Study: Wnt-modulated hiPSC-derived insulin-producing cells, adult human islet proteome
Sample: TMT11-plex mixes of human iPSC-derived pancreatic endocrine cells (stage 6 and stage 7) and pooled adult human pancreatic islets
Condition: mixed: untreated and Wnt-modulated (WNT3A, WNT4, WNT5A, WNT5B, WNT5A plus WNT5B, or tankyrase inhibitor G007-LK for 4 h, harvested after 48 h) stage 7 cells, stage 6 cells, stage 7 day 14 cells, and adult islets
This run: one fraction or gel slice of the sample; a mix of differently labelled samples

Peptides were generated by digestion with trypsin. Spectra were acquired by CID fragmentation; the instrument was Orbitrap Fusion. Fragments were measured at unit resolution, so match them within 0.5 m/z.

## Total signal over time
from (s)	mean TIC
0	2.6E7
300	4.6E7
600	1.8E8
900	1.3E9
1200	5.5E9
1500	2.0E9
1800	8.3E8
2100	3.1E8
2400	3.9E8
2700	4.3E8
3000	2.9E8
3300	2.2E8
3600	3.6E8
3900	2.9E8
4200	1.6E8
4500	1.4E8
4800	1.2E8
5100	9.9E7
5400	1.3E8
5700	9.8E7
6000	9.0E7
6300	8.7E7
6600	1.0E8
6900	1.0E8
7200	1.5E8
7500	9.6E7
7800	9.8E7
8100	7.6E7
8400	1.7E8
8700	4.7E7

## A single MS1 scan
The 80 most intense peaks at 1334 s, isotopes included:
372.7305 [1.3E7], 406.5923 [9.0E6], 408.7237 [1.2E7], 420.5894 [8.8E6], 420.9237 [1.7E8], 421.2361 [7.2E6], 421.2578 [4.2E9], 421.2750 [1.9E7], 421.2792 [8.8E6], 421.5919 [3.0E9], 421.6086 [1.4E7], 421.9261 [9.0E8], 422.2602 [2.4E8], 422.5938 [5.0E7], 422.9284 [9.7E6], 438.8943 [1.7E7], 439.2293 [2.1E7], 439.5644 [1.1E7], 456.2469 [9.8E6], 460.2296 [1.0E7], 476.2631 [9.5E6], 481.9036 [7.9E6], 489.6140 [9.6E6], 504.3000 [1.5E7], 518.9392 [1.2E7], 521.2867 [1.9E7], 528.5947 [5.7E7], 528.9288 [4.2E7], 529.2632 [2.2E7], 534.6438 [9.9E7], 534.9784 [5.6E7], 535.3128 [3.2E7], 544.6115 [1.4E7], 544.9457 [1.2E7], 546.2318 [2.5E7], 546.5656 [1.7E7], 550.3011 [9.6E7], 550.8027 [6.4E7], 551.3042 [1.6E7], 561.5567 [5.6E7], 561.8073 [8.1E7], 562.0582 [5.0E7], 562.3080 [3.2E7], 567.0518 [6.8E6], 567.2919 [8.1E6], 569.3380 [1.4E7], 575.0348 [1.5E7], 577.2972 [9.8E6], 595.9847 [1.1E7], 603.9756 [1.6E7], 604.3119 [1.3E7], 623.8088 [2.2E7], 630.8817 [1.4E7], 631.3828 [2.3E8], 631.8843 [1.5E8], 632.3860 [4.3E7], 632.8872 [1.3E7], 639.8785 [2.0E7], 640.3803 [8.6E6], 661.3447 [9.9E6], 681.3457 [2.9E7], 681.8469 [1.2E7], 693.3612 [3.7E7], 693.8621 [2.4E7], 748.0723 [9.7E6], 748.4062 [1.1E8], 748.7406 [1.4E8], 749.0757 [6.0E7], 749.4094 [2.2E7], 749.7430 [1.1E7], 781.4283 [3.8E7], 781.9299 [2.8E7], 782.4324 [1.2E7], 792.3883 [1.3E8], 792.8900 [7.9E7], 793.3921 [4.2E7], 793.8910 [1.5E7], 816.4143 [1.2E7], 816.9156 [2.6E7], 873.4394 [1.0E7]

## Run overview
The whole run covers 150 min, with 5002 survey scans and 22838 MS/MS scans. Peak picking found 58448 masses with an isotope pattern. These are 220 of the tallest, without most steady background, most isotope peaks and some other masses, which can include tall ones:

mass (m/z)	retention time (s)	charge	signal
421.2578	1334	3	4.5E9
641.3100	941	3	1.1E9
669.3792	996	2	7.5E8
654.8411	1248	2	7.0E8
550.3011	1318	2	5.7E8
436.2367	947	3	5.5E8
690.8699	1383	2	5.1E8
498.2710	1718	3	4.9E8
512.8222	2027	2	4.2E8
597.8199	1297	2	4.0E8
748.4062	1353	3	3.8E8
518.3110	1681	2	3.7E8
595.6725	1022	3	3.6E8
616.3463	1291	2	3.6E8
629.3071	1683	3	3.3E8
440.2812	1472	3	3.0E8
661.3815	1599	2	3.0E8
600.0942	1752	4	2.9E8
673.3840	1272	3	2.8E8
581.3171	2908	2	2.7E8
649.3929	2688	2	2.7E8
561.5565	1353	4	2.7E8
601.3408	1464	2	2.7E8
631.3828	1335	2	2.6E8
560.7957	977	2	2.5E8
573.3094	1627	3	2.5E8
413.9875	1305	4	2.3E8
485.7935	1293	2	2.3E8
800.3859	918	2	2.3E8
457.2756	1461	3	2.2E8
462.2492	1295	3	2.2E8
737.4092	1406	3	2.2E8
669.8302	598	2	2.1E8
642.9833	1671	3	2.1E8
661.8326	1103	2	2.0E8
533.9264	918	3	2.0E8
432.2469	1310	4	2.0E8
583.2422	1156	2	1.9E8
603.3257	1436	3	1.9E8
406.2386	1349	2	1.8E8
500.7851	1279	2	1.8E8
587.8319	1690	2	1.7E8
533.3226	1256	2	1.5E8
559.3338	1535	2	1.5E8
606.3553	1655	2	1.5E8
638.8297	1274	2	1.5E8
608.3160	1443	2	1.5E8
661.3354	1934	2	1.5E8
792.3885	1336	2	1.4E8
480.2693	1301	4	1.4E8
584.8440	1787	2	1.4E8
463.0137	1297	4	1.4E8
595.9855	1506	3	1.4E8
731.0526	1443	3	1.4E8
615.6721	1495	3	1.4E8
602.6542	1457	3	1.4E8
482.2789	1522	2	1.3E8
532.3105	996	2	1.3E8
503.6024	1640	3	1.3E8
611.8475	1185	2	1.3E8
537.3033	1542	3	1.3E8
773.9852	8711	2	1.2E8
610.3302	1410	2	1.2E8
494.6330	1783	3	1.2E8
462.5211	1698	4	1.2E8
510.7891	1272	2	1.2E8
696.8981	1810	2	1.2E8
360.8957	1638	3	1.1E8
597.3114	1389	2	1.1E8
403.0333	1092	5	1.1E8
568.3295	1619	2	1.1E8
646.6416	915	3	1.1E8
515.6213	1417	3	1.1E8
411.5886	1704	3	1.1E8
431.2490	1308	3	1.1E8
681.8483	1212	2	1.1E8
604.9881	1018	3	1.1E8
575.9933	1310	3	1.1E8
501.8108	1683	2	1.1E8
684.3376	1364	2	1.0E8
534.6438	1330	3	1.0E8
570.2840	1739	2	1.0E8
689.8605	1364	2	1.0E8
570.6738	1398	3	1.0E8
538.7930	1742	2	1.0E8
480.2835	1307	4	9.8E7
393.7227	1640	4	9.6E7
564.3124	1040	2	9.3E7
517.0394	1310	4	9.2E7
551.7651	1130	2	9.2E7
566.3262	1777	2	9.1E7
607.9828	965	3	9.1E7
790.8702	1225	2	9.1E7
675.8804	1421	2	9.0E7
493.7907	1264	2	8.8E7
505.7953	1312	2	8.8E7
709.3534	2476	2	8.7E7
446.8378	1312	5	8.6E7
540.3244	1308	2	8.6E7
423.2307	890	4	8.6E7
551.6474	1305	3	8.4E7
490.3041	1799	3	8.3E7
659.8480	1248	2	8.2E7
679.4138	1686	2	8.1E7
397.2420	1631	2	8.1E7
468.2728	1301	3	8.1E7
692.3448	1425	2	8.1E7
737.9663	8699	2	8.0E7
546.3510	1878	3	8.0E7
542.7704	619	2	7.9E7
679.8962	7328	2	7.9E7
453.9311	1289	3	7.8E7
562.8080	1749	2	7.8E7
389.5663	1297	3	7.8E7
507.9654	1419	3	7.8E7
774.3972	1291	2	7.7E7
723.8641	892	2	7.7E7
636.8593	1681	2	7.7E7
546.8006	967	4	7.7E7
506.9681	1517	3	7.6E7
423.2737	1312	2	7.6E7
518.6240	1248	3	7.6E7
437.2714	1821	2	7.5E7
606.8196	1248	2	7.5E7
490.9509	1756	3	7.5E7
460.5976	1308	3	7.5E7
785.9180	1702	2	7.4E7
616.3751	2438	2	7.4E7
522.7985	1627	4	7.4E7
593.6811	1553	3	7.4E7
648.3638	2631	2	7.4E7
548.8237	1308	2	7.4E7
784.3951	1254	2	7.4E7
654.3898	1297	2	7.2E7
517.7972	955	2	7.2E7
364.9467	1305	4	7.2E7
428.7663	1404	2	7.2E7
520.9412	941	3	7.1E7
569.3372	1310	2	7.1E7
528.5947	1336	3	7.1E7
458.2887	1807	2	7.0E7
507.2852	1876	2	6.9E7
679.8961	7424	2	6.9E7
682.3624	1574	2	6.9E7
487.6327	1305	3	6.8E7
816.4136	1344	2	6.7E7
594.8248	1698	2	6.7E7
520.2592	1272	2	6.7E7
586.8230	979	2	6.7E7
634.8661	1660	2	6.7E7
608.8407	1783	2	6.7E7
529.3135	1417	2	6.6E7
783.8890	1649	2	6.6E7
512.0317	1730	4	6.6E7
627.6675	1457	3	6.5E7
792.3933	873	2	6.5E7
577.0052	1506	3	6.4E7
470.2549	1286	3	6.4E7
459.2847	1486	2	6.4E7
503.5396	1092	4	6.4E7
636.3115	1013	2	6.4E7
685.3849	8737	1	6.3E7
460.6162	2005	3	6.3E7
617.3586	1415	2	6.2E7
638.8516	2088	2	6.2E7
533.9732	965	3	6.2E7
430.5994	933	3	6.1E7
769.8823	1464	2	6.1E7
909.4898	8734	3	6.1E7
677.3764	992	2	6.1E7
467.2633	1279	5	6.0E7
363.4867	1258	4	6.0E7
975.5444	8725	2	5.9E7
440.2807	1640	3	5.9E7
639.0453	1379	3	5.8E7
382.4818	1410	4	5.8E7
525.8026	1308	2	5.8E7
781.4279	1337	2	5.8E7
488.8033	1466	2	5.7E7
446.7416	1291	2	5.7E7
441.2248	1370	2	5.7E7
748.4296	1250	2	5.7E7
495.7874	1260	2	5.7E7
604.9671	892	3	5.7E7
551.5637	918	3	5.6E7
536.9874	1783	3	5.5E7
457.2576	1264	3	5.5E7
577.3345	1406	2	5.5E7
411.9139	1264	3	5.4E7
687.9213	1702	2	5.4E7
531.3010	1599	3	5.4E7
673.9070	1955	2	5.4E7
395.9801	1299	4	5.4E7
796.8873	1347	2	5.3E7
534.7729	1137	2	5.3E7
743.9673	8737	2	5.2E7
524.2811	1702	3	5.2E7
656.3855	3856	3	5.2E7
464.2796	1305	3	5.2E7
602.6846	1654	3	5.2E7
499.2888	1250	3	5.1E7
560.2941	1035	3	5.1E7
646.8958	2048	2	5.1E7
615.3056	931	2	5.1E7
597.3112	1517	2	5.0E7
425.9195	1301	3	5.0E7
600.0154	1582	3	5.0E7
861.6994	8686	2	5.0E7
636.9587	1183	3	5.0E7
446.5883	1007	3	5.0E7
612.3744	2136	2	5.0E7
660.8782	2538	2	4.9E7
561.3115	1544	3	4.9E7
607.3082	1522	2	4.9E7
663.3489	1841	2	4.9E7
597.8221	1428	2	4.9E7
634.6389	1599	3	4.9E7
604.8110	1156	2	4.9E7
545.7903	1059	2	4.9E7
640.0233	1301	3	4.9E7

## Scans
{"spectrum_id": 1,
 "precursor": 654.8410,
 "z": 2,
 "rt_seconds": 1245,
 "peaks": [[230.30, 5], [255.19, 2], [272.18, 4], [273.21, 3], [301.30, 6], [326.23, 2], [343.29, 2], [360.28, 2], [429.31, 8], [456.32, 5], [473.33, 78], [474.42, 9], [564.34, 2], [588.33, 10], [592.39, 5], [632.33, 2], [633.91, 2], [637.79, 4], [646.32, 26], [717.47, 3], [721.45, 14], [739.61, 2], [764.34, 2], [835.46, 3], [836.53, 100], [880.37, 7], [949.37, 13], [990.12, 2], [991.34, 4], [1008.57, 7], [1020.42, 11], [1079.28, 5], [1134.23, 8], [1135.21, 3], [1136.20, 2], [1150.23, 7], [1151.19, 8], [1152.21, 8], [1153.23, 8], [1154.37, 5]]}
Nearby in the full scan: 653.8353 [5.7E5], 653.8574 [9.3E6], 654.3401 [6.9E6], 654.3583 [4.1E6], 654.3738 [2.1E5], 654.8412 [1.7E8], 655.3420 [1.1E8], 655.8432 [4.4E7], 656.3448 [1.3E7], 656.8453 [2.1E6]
Candidates, best first:
#1 [TMT6plex]-AQYEDIANR (0.99)
Protein: Keratin, type II cytoskeletal 8 (KRT8, P05787) (or a close relative)
Fragment assignments: 272.18 (y2-NH3), 301.30 (b1), 360.28 (y3), 429.31 (b2), 456.32 (y4-NH3), 473.33 (y4), 474.42 (y4 M+1), 564.34 (a3), 588.33 (y5), 592.39 (b3), 717.47 (y6), 721.45 (b4), 836.53 (b5), 880.37 (y7), 949.37 (b6), 1008.57 (y8), 1020.42 (b7)

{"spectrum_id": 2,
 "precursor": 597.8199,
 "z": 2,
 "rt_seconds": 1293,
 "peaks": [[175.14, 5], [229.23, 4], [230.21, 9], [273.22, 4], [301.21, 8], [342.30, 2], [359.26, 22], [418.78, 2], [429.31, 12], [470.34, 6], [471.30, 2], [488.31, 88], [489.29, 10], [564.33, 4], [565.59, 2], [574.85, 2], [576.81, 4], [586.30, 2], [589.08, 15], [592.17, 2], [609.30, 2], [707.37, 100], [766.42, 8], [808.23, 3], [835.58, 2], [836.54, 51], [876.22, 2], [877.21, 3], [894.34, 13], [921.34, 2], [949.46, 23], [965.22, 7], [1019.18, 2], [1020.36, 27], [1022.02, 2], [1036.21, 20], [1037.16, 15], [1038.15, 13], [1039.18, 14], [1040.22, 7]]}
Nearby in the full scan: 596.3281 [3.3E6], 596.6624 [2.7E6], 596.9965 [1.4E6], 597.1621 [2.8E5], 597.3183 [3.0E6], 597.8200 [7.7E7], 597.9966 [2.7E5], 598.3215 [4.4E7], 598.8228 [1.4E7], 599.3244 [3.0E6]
Candidates, best first:
#1 [TMT6plex]-AQYDELAR (0.99)
Protein: Keratin, type I cytoskeletal 18 (KRT18, P05783) (or a close relative)
Fragment assignments: 175.14 (y1), 229.23 (y2-NH3), 273.22 (a1), 301.21 (b1), 342.30 (y3-NH3), 359.26 (y3), 429.31 (b2), 470.34 (y4-H2O), 488.31 (y4), 489.29 (y4 M+1), 564.33 (a3), 586.30 (y5-NH3), 589.08 (precursor-H2O(2+)), 707.37 (b4), 766.42 (y6), 836.54 (b5), 894.34 (y7), 949.46 (b6)

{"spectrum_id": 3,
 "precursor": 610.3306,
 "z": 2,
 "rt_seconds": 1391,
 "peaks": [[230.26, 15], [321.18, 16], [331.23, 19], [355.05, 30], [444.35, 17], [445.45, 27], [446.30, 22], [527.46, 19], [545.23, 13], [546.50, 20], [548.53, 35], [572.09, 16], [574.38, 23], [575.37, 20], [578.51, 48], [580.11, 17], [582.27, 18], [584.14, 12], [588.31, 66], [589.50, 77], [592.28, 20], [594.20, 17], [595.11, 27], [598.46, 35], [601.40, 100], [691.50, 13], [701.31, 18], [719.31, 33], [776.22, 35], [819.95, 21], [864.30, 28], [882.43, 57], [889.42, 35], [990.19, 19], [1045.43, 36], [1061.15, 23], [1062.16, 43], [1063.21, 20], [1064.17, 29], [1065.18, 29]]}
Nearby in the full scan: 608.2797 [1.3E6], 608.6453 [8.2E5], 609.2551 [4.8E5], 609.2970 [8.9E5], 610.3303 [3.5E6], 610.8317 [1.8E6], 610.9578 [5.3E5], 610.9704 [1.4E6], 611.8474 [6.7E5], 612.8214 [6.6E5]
Candidates, best first:
#1 [TMT6plex]-TITSSYYR (0.99)
Protein: Ras-related protein Rab-1A (RAB1A, P62820) (or a close relative)
Fragment assignments: 321.18 (y2-NH3), 331.23 (b1), 444.35 (b2), 445.45 (y7(2+)), 545.23 (b3), 588.31 (y4), 601.40 (precursor-H2O(2+)), 701.31 (b5-H2O), 719.31 (b5), 776.22 (y6), 864.30 (b6-H2O), 882.43 (b6), 889.42 (y7), 1045.43 (b7)

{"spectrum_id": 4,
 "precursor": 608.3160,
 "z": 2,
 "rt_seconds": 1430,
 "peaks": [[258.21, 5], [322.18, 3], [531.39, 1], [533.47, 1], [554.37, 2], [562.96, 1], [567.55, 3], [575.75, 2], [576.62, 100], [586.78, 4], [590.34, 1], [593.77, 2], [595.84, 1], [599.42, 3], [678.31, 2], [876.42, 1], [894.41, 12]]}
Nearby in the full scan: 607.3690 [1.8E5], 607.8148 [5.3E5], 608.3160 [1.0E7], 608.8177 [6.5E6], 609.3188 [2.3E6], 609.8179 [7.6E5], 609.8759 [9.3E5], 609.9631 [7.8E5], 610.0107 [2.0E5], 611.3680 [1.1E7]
Candidates, best first:
#1 [TMT6plex]-TTVFSEM[Oxidation]R (0.90)
Protein: Proto-oncogene Wnt-1 (WNT1, P04628)
Fragment assignments: 322.18 (y2), 599.42 (precursor-H2O(2+)), 894.41 (b6)

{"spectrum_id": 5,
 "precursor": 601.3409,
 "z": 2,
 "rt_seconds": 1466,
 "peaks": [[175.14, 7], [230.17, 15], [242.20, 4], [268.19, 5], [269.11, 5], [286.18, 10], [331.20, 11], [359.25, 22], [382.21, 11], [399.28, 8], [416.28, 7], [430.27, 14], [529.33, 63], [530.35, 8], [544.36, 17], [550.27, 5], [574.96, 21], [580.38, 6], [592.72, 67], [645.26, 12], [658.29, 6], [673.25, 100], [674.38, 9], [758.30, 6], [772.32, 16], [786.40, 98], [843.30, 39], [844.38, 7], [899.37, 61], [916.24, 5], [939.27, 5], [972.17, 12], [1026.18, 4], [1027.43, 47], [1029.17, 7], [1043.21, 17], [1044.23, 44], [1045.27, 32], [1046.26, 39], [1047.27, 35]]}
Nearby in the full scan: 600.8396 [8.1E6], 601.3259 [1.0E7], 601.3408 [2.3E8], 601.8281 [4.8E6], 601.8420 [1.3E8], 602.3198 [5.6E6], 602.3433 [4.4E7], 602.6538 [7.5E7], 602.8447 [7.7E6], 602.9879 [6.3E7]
Candidates, best first:
#1 [TMT6plex]-EANEILQR (0.99)
Protein: Inosine-5'-monophosphate dehydrogenase 2 (IMPDH2, P12268) (or a close relative)
Fragment assignments: 175.14 (y1), 286.18 (y2-NH3), 331.20 (a1), 359.25 (b1), 399.28 (y3-NH3), 416.28 (y3), 430.27 (b2), 529.33 (y4), 530.35 (y4 M+1), 544.36 (b3), 592.72 (precursor-H2O(2+)), 645.26 (a4), 658.29 (y5), 673.25 (b4), 674.38 (b4 M+1), 758.30 (a5), 772.32 (y6), 786.40 (b5), 843.30 (y7), 844.38 (y7 M+1), 899.37 (b6), 1027.43 (b7)

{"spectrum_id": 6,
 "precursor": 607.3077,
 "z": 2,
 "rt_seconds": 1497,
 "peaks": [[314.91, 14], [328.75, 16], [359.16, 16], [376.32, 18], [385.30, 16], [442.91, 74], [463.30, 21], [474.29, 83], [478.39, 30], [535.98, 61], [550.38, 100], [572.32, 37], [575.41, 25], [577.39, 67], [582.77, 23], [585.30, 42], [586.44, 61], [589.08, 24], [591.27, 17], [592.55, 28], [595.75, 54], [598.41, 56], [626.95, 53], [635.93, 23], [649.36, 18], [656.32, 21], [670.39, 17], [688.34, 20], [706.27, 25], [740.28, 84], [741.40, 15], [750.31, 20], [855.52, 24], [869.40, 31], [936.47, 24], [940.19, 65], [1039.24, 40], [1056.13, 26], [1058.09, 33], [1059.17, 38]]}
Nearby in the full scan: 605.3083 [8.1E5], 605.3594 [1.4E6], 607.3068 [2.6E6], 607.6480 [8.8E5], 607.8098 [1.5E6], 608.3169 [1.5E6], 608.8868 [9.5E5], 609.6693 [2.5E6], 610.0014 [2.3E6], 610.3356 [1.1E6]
Candidates, best first:
#1 [TMT6plex]-EDMTYAVR (0.99)
Protein: Serine/arginine-rich splicing factor 1 (SRSF1, Q07955)
Fragment assignments: 359.16 (b1), 474.29 (b2), 577.39 (a3), 591.27 (y5-H2O), 598.41 (precursor-H2O(2+)), 688.34 (b4-H2O), 706.27 (b4), 740.28 (y6), 741.40 (y6 M+1), 855.52 (y7), 869.40 (b5), 940.19 (b6)

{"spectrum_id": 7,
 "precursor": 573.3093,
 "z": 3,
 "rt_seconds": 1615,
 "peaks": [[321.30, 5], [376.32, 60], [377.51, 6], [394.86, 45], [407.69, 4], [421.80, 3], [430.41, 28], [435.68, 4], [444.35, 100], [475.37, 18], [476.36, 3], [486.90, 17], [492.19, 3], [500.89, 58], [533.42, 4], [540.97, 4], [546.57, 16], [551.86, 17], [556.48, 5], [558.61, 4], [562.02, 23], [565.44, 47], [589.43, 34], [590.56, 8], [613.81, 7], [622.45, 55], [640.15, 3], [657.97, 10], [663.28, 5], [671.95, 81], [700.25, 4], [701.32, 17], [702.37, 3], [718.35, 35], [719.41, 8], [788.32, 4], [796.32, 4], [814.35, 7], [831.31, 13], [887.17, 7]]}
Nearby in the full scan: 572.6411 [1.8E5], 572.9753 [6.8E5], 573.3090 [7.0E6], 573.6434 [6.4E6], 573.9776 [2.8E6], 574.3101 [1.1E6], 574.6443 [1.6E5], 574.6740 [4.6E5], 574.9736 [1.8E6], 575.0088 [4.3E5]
Candidates, best first:
#1 [TMT6plex]-HC[Carbamidomethyl]NM[Oxidation]VLENVK[TMT6plex] (0.99)
Protein: Small nuclear ribonucleoprotein Sm D2 (SNRPD2, P62316)
Fragment assignments: 321.30 (b3(2+)), 376.32 (y1), 377.51 (y1 M+1), 394.86 (b4(2+)), 444.35 (b5(2+)), 475.37 (y2), 476.36 (y2 M+1), 500.89 (b6(2+)), 565.44 (b7(2+)), 589.43 (y3), 590.56 (y3 M+1), 622.45 (b8(2+)), 671.95 (b9(2+)), 701.32 (y4-NH3), 702.37 (y4-NH3 M+1), 718.35 (y4), 719.41 (y4 M+1), 788.32 (b4), 831.31 (y5)

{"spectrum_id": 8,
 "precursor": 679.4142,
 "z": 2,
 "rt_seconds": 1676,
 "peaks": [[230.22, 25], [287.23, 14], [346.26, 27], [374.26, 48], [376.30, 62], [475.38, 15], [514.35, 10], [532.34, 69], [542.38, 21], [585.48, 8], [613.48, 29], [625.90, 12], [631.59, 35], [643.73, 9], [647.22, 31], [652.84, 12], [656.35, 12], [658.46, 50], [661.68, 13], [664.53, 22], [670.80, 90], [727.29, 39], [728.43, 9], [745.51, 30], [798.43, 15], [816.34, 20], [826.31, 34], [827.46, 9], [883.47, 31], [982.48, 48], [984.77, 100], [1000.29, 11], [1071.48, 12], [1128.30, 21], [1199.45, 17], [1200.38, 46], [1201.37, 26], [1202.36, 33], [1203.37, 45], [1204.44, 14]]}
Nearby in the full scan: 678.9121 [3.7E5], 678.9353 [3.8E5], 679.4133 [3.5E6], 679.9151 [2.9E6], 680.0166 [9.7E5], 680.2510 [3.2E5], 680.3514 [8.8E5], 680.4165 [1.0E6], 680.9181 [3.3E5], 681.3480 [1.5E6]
Candidates, best first:
#1 [TMT6plex]-GSPAANVGVK[TMT6plex] (0.99)
Protein: Transthyretin (TTR, O46375, Bos taurus), a common contaminant
Fragment assignments: 287.23 (b1), 346.26 (a2), 374.26 (b2), 376.30 (y1), 475.38 (y2), 514.35 (a4 or y3-H2O), 532.34 (y3), 542.38 (b4), 613.48 (b5 or y4-H2O), 631.59 (y4), 670.80 (precursor-H2O(2+)), 727.29 (b6), 728.43 (b6 M+1), 745.51 (y5), 798.43 (a7 or y6-H2O), 816.34 (y6), 826.31 (b7), 827.46 (b7 M+1), 883.47 (b8), 982.48 (b9), 984.77 (y8), 1071.48 (y9)

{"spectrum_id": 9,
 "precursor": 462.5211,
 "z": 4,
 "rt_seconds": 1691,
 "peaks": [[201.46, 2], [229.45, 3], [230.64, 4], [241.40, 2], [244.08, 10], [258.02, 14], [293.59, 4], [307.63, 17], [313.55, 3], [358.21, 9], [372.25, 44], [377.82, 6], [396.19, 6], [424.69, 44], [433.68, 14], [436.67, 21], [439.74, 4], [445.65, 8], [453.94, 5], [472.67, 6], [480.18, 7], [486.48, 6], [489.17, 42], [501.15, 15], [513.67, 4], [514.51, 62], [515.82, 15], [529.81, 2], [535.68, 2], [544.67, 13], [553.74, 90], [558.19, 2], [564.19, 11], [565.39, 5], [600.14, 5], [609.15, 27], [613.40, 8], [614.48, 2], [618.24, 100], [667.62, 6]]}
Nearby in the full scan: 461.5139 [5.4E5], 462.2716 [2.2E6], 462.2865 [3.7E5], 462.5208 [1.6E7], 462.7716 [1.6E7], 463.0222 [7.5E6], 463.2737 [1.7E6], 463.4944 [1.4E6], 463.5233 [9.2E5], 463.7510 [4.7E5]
Candidates, best first:
#1 [TMT6plex]-FHVEEEGK[TMT6plex]GK[TMT6plex] (0.99)
Protein: Phosphoglycerate kinase 1 (PGK1, P00558)
Fragment assignments: 258.02 (b2(2+)), 307.63 (b3(2+)), 424.69 (y4(2+)), 433.68 (y2), 436.67 (b5(2+)), 445.65 (y8(3+)), 486.48 (a2), 489.17 (y5(2+)), 501.15 (b6(2+)), 514.51 (b2), 544.67 (y6-H2O(2+)), 553.74 (y6(2+)), 609.15 (y7-H2O(2+)), 613.40 (b3), 614.48 (b3 M+1), 618.24 (y7(2+)), 667.62 (y8(2+))

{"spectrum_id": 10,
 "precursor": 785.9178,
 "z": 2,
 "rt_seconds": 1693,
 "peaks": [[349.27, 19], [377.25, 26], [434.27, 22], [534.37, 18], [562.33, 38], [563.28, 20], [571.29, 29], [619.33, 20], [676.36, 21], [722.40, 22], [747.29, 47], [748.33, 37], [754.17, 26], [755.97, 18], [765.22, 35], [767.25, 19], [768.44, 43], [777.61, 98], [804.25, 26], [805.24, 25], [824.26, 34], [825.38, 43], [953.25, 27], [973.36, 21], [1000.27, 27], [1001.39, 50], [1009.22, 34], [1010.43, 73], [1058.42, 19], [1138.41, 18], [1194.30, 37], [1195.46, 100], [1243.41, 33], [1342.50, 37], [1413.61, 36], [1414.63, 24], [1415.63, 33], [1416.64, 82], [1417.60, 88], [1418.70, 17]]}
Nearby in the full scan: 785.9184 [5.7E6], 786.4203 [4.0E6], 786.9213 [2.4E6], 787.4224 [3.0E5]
Candidates, best first:
#1 [TMT6plex]-FGQGGAGPVGGQGPR (0.99)
Protein: Splicing factor, proline- and glutamine-rich (SFPQ, P23246)
Fragment assignments: 349.27 (a1), 377.25 (b1), 434.27 (b2), 534.37 (a3), 562.33 (b3), 571.29 (y6), 619.33 (b4), 676.36 (b5), 747.29 (b6), 767.25 (y8), 777.61 (precursor-NH3(2+)), 804.25 (b7), 824.26 (y9), 1000.27 (b9), 1009.22 (y12), 1194.30 (y14)

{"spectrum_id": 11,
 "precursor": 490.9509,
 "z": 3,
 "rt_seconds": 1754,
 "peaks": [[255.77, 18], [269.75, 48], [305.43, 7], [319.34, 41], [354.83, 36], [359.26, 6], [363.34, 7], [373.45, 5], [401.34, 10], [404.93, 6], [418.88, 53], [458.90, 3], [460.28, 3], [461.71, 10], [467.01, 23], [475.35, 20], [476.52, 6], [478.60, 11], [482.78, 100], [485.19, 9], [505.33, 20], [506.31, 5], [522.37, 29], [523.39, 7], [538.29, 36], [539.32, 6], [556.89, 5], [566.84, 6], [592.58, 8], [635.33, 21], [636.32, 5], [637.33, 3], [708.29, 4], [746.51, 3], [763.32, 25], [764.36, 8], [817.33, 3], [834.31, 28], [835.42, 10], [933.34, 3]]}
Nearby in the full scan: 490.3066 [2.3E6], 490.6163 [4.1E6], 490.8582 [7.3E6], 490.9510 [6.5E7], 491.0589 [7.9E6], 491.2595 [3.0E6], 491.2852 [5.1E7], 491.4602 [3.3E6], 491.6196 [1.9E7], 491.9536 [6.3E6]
Candidates, best first:
#1 [TMT6plex]-GGGHVAQIYAIR (0.99)
Protein: Small ribosomal subunit protein uS9 (RPS16, P62249)
Fragment assignments: 269.75 (b4(2+)), 319.34 (b5(2+)), 354.83 (b6(2+)), 359.26 (y3), 401.34 (b3), 418.88 (b7(2+)), 475.35 (b8(2+)), 485.19 (precursor-H2O(3+)), 505.33 (y4-NH3), 506.31 (y4-NH3 M+1), 522.37 (y4), 523.39 (y4 M+1), 538.29 (b4), 539.32 (b4 M+1), 556.89 (b9(2+)), 635.33 (y5), 636.32 (y5 M+1), 708.29 (b6), 763.32 (y6), 764.36 (y6 M+1), 834.31 (y7), 835.42 (y7 M+1), 933.34 (y8)

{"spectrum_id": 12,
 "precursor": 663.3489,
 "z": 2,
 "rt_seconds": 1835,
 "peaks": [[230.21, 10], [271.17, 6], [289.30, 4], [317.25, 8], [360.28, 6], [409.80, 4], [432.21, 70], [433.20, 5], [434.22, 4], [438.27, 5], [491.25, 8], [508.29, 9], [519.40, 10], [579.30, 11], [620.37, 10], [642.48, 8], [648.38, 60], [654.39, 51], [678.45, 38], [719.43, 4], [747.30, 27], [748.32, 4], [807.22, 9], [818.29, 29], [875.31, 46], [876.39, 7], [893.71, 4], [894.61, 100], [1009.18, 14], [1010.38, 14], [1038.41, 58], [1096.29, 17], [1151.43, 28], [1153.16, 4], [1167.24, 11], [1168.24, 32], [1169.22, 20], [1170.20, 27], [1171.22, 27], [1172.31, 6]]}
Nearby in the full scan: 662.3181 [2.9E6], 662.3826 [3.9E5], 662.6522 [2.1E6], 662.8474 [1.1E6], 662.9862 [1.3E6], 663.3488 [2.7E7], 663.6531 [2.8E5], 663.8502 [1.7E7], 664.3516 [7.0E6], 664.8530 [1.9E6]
Candidates, best first:
#1 [TMT6plex]-SDSEVAGYIR (0.99)
Protein: Probable serine carboxypeptidase CPVL (CPVL, Q9H3G5)
Fragment assignments: 271.17 (y2-NH3), 289.30 (a1), 317.25 (b1), 432.21 (b2), 508.29 (y4), 519.40 (b3), 579.30 (y5), 620.37 (a4), 648.38 (b4), 654.39 (precursor-H2O(2+)), 678.45 (y6), 719.43 (a5), 747.30 (b5), 748.32 (b5 M+1), 807.22 (y7), 818.29 (b6), 875.31 (b7), 894.61 (y8), 1009.18 (y9), 1010.38 (a8), 1038.41 (b8), 1151.43 (b9)

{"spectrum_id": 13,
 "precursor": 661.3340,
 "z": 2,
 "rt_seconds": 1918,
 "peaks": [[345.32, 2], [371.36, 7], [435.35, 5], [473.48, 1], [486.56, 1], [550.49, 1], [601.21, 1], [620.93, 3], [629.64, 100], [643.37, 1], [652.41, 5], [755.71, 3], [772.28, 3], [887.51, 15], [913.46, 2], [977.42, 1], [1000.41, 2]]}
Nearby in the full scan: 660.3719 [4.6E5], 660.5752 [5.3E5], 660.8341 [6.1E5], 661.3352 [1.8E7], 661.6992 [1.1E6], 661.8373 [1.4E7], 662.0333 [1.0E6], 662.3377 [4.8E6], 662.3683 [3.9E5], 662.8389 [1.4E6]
Candidates, best first:
#1 [TMT6plex]-DNLAEDIM[Oxidation]R (0.99)
Protein: Vimentin (VIM, P08670)
Fragment assignments: 435.35 (y3), 643.37 (b4), 652.41 (precursor-H2O(2+)), 772.28 (b5), 887.51 (b6)

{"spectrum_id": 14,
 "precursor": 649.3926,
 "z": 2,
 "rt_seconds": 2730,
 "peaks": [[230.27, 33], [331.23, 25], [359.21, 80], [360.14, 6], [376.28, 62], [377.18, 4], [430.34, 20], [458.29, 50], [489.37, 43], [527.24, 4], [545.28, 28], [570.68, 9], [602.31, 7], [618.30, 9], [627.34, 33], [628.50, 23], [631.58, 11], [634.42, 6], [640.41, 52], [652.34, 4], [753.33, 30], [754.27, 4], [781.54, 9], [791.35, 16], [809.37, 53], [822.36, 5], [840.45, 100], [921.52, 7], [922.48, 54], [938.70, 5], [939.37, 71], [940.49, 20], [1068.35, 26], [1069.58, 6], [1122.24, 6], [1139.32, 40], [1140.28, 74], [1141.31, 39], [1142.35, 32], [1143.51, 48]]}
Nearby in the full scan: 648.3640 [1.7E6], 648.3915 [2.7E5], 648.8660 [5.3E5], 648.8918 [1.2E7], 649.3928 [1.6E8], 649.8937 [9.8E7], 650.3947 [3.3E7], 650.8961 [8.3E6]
Candidates, best first:
#1 [TMT6plex]-EVSTYIK[TMT6plex] (0.99)
Protein: Elongation factor 1-alpha 1 (EEF1A1, P68104) (or a close relative)
Fragment assignments: 331.23 (a1), 359.21 (b1), 360.14 (b1 M+1), 376.28 (y1), 430.34 (a2), 458.29 (b2), 489.37 (y2), 527.24 (b3-H2O), 545.28 (b3), 618.30 (a4), 634.42 (y3-H2O), 640.41 (precursor-H2O(2+)), 652.34 (y3), 753.33 (y4), 754.27 (y4 M+1), 791.35 (b5-H2O), 809.37 (b5), 822.36 (y5-H2O), 840.45 (y5), 921.52 (y6-H2O), 922.48 (b6), 939.37 (y6), 940.49 (y6 M+1)

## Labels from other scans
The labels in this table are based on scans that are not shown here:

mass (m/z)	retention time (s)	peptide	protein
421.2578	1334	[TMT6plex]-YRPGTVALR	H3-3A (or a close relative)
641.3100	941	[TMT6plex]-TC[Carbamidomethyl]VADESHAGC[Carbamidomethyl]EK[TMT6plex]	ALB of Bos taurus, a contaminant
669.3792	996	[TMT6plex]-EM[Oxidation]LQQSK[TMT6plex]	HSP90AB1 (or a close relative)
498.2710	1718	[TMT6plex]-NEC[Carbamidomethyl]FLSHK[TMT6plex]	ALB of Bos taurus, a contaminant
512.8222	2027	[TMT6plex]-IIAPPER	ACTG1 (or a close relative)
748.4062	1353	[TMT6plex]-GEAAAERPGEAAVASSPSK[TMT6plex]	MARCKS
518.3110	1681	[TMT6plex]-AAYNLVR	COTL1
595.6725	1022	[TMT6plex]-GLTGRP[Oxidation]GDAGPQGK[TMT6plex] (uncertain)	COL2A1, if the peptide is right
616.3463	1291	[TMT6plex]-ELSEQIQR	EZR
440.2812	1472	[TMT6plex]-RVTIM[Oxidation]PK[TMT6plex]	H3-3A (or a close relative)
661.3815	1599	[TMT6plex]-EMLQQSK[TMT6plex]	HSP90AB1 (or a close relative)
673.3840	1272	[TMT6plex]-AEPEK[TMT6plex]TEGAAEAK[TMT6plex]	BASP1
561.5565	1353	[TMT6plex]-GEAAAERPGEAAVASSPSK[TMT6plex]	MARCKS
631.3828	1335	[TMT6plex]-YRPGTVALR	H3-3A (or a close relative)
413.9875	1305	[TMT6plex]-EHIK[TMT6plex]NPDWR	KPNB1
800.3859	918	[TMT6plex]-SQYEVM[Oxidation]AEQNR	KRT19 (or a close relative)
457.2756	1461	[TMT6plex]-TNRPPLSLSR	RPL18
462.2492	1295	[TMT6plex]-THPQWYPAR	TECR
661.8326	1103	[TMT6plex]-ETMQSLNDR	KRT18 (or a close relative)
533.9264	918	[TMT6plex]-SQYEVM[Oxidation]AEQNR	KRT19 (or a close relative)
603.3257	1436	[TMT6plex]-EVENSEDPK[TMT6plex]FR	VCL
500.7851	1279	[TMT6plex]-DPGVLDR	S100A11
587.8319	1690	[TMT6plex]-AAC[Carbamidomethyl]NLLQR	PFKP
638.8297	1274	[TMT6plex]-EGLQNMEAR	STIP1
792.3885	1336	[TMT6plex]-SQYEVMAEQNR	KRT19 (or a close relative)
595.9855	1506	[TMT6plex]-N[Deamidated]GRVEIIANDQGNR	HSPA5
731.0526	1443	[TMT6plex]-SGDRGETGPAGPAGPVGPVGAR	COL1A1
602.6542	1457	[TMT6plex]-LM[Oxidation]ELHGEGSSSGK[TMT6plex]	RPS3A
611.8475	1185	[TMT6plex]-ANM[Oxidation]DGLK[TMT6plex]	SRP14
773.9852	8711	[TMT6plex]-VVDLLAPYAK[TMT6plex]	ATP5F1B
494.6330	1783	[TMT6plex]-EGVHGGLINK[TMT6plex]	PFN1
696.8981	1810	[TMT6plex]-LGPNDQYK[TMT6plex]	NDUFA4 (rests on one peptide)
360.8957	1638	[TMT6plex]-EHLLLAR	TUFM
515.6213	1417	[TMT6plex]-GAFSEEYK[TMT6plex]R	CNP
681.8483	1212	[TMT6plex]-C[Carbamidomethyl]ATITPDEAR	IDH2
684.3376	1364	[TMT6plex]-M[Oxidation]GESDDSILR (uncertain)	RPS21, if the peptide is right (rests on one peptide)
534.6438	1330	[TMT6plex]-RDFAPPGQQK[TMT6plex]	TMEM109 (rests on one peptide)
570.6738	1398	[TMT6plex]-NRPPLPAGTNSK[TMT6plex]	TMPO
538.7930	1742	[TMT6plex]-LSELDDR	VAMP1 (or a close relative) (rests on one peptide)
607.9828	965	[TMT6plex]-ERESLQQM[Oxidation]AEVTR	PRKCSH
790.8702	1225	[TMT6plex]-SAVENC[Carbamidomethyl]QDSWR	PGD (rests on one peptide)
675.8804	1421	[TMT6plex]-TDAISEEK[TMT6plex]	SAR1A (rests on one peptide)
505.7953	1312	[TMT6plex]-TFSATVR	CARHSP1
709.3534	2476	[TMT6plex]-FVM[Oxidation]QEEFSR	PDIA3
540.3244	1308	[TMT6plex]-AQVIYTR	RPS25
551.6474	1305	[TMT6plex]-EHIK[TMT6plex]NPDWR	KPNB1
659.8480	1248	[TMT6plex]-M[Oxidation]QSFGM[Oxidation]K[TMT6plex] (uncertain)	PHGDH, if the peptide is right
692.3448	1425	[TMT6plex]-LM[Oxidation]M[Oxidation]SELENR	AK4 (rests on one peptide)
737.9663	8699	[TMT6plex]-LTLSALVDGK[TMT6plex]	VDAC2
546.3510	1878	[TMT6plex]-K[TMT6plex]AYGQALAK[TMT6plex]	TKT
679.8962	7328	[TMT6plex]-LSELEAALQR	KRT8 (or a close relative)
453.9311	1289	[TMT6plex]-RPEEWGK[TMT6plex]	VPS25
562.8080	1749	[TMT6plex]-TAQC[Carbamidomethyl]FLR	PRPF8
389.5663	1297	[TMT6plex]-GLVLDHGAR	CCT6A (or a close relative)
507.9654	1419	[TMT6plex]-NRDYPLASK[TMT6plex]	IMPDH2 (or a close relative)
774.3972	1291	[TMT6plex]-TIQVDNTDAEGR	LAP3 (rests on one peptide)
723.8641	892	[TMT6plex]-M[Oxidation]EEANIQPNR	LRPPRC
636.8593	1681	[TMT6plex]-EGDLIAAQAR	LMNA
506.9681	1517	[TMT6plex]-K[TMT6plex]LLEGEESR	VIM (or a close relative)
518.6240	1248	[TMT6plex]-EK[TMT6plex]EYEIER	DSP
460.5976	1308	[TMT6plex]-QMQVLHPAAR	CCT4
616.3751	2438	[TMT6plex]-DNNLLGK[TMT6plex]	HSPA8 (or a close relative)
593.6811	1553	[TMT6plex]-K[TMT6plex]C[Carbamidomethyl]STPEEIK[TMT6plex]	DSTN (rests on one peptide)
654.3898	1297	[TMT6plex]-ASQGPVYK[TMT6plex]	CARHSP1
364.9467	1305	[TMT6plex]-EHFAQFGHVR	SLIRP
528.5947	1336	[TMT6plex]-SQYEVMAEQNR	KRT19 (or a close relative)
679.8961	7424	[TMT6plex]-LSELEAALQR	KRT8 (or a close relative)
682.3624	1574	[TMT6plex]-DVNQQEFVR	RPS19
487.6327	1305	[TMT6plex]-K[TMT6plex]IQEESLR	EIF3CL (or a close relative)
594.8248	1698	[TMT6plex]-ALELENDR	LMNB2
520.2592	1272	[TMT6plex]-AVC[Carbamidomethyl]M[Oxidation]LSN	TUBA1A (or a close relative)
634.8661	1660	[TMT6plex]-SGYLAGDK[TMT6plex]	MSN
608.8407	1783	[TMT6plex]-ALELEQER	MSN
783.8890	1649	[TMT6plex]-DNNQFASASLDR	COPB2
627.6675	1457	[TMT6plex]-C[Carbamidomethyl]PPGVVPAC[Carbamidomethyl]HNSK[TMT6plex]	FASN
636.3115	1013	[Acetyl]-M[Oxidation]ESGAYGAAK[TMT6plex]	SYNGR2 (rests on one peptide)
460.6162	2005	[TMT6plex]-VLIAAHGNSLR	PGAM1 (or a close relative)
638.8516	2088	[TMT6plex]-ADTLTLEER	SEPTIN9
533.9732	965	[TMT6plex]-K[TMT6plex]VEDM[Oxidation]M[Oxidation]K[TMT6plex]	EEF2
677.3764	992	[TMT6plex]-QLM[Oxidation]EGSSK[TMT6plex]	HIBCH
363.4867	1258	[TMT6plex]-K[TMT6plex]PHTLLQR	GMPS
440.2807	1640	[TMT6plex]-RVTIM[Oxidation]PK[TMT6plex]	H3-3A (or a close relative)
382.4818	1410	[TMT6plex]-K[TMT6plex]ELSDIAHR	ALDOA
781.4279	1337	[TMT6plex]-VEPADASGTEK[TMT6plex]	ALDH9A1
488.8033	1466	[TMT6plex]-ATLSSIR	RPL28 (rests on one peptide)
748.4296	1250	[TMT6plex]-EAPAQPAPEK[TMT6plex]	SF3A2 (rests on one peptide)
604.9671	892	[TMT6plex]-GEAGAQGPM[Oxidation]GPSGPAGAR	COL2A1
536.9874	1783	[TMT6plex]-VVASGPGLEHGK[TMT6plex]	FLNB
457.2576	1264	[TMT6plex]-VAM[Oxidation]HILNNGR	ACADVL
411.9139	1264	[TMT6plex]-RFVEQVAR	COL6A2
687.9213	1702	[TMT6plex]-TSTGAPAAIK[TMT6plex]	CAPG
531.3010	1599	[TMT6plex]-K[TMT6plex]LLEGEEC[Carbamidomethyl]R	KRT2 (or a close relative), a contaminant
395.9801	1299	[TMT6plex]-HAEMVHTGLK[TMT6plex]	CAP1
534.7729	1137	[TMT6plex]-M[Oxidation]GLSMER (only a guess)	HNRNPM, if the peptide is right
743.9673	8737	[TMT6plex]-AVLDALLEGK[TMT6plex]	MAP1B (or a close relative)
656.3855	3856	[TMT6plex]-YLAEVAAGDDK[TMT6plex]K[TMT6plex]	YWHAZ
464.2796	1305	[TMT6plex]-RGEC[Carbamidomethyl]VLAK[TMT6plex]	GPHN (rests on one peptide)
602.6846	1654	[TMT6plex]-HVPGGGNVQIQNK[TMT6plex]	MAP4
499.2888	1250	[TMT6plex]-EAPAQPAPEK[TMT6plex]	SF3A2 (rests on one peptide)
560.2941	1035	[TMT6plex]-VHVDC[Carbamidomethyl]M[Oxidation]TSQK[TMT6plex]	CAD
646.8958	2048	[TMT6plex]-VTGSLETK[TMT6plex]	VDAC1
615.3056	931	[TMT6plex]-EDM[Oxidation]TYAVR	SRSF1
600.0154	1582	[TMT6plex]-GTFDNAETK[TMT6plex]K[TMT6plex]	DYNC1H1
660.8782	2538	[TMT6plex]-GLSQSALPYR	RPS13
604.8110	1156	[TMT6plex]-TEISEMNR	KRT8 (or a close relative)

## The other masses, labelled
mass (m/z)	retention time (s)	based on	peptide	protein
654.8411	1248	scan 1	[TMT6plex]-AQYEDIANR	KRT8 (or a close relative)
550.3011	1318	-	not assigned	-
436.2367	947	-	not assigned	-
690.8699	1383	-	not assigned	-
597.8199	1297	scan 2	[TMT6plex]-AQYDELAR	KRT18 (or a close relative)
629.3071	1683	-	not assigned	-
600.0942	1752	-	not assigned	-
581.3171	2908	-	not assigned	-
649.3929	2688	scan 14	[TMT6plex]-EVSTYIK[TMT6plex]	EEF1A1 (or a close relative)
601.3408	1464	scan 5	[TMT6plex]-EANEILQR	IMPDH2 (or a close relative)
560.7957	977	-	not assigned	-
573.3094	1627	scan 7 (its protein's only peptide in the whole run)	[TMT6plex]-HC[Carbamidomethyl]NM[Oxidation]VLENVK[TMT6plex]	SNRPD2 (rests on one peptide)
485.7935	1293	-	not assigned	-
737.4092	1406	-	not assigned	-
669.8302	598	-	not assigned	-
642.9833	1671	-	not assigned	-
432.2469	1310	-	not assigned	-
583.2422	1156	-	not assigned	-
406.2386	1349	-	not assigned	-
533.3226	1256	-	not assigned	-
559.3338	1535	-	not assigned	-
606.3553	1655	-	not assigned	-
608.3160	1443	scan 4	[TMT6plex]-TTVFSEM[Oxidation]R	WNT1
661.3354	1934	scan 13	[TMT6plex]-DNLAEDIM[Oxidation]R	VIM
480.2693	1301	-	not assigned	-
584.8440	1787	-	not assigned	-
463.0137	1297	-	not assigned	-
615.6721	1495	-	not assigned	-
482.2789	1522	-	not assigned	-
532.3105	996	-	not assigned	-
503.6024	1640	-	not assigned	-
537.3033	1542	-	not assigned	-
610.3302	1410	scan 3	[TMT6plex]-TITSSYYR	RAB1A (or a close relative)
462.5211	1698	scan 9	[TMT6plex]-FHVEEEGK[TMT6plex]GK[TMT6plex]	PGK1
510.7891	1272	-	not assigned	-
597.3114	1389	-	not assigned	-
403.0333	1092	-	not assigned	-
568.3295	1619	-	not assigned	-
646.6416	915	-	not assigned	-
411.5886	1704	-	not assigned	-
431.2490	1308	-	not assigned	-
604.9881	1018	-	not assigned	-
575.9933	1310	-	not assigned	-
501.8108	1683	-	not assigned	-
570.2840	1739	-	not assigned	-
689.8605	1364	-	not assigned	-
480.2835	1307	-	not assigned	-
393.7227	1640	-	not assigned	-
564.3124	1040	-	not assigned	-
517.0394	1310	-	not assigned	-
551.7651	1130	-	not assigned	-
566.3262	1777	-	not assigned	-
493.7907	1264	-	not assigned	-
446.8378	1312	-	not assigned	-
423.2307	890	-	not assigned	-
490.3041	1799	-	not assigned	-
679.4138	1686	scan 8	[TMT6plex]-GSPAANVGVK[TMT6plex]	TTR of Bos taurus, a contaminant
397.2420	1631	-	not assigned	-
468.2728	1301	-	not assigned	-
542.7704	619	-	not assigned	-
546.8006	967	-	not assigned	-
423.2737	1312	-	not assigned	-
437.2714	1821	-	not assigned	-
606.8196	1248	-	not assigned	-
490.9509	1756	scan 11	[TMT6plex]-GGGHVAQIYAIR	RPS16
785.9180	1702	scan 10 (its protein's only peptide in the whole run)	[TMT6plex]-FGQGGAGPVGGQGPR	SFPQ (rests on one peptide)
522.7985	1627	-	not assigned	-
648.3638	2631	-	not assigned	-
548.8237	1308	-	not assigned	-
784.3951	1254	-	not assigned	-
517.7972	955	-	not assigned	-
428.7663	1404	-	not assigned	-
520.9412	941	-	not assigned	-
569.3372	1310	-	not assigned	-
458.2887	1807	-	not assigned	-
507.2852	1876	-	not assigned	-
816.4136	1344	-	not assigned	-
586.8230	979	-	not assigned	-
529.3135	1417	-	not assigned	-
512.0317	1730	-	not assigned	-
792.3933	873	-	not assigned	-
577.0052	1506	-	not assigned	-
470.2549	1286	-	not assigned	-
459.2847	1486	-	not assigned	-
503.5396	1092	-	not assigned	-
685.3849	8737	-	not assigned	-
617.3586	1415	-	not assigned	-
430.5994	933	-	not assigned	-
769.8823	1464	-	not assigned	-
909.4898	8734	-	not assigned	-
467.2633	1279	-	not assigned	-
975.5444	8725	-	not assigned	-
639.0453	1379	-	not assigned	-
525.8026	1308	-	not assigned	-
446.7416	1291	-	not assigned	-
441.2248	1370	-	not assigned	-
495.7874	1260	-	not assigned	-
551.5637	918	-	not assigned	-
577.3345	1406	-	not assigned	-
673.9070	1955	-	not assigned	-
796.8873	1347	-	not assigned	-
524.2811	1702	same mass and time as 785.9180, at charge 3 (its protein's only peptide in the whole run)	[TMT6plex]-FGQGGAGPVGGQGPR	SFPQ (rests on one peptide)
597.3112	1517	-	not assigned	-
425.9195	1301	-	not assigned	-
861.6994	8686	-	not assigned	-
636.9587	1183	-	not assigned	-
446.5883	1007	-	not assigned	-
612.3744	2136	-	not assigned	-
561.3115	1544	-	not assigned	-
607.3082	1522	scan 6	[TMT6plex]-EDMTYAVR	SRSF1
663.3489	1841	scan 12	[TMT6plex]-SDSEVAGYIR	CPVL
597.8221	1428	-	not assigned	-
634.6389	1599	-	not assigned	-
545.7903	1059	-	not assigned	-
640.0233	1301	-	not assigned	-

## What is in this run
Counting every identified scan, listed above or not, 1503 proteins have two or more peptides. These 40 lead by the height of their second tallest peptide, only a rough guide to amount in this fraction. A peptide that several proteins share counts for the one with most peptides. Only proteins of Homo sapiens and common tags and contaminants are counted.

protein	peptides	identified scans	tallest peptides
Albumin (ALB, P02769, Bos taurus), a common contaminant	25	30	1.1E9 4.9E8 3.8E7
Actin, cytoplasmic 2 (ACTG1, P63261) (or a close relative)	19	39	4.2E8 3.8E8 2.3E8
Histone H3.3 (H3-3A, P84243) (or a close relative)	6	8	4.5E9 3.0E8 7.0E6
Keratin, type I cytoskeletal 18 (KRT18, P05783)	11	16	4.0E8 2.1E8 4.0E7
Keratin, type II cytoskeletal 8 (KRT8, P05787)	13	27	7.0E8 7.9E7 4.9E7
Inosine-5'-monophosphate dehydrogenase 2 (IMPDH2, P12268)	6	6	2.7E8 7.8E7 1.7E7
Vimentin (VIM, P08670)	11	28	1.5E8 7.6E7 2.9E7
Calcium-regulated heat-stable protein 1 (CARHSP1, Q9Y2V2)	3	3	8.8E7 7.2E7 1.6E5
Tubulin alpha-1A chain (TUBA1A, Q71U36) (or a close relative)	17	24	6.9E7 6.7E7 1.3E7
Moesin (MSN, P26038)	7	7	6.7E7 6.7E7 3.5E6
Endoplasmic reticulum chaperone BiP (HSPA5, P11021)	9	19	1.4E8 6.1E7 3.4E7
Collagen alpha-1(II) chain (COL2A1, P02458)	13	17	3.6E8 5.7E7 1.1E7
Cytoplasmic dynein 1 heavy chain 1 (DYNC1H1, Q14204)	28	31	7.2E7 5.0E7 3.1E7
Heterogeneous nuclear ribonucleoprotein M (HNRNPM, P52272)	8	10	5.3E7 4.8E7 3.7E7
X-ray repair cross-complementing protein 5 (XRCC5, P13010)	6	6	4.8E7 4.7E7 1.3E7
Heat shock 70 kDa protein 1A (HSPA1A, P0DMV8)	4	4	5.0E7 4.7E7 1.8E6
Fructose-bisphosphate aldolase A (ALDOA, P04075)	7	13	5.8E7 4.5E7 3.1E7
Isocitrate dehydrogenase [NADP], mitochondrial (IDH2, P48735)	4	5	1.1E8 4.2E7 6.1E6
Very long-chain specific acyl-CoA dehydrogenase, mitochondrial (ACADVL, P49748)	4	5	5.5E7 3.8E7 1.3E6
Tubulin beta-4B chain (TUBB4B, P68371)	11	15	4.5E7 3.7E7 3.4E7
Collagen alpha-3(VI) chain (COL6A3, P12111)	11	11	4.7E7 3.7E7 5.6E6
Pre-mRNA-processing-splicing factor 8 (PRPF8, Q6P2Q9)	8	8	7.8E7 3.6E7 4.1E6
Fibrillin-2 (FBN2, P35556)	15	18	4.0E7 3.5E7 1.6E7
Elongation factor 2 (EEF2, P13639)	4	4	6.2E7 3.5E7 2.3E6
Multifunctional protein CAD (CAD, P27708)	9	11	5.1E7 3.3E7 6.0E6
DNA-dependent protein kinase catalytic subunit (PRKDC, P78527)	18	21	4.4E7 3.2E7 2.8E7
Cofilin-1 (CFL1, P23528)	4	6	3.1E7 2.9E7 9.9E6
ATP synthase F(1) complex subunit beta, mitochondrial (ATP5F1B, P06576)	6	11	1.2E8 2.8E7 5.2E6
Pyruvate kinase PKM (PKM, P14618)	5	14	2.7E7 2.7E7 3.4E6
Septin-11 (SEPTIN11, Q9NVA2)	5	5	1.4E8 2.6E7 9.9E5
Keratin, type I cytoskeletal 19 (KRT19, P08727)	9	15	2.3E8 2.4E7 4.8E6
T-complex protein 1 subunit zeta (CCT6A, P40227)	8	9	7.8E7 2.4E7 2.0E7
Non-selective voltage-gated ion channel VDAC2 (VDAC2, P45880)	5	5	8.0E7 2.4E7 1.6E7
Heat shock protein HSP 90-alpha (HSP90AA1, P07900)	7	12	5.3E7 2.2E7 3.2E6
Vinculin (VCL, P18206)	16	24	1.9E8 2.1E7 4.1E6
Elongation factor 1-alpha 1 (EEF1A1, P68104) (or a close relative)	7	14	2.7E8 2.1E7 1.1E6
Large ribosomal subunit protein uL3 (RPL3, P39023)	5	6	4.2E7 2.1E7 7.2E6
Coatomer subunit beta' (COPB2, P35606)	5	6	6.6E7 2.1E7 1.2E6
Brain acid soluble protein 1 (BASP1, P80723)	3	3	2.8E8 2.1E7 0
Desmoplakin (DSP, P15924)	17	24	7.6E7 2.0E7 1.7E7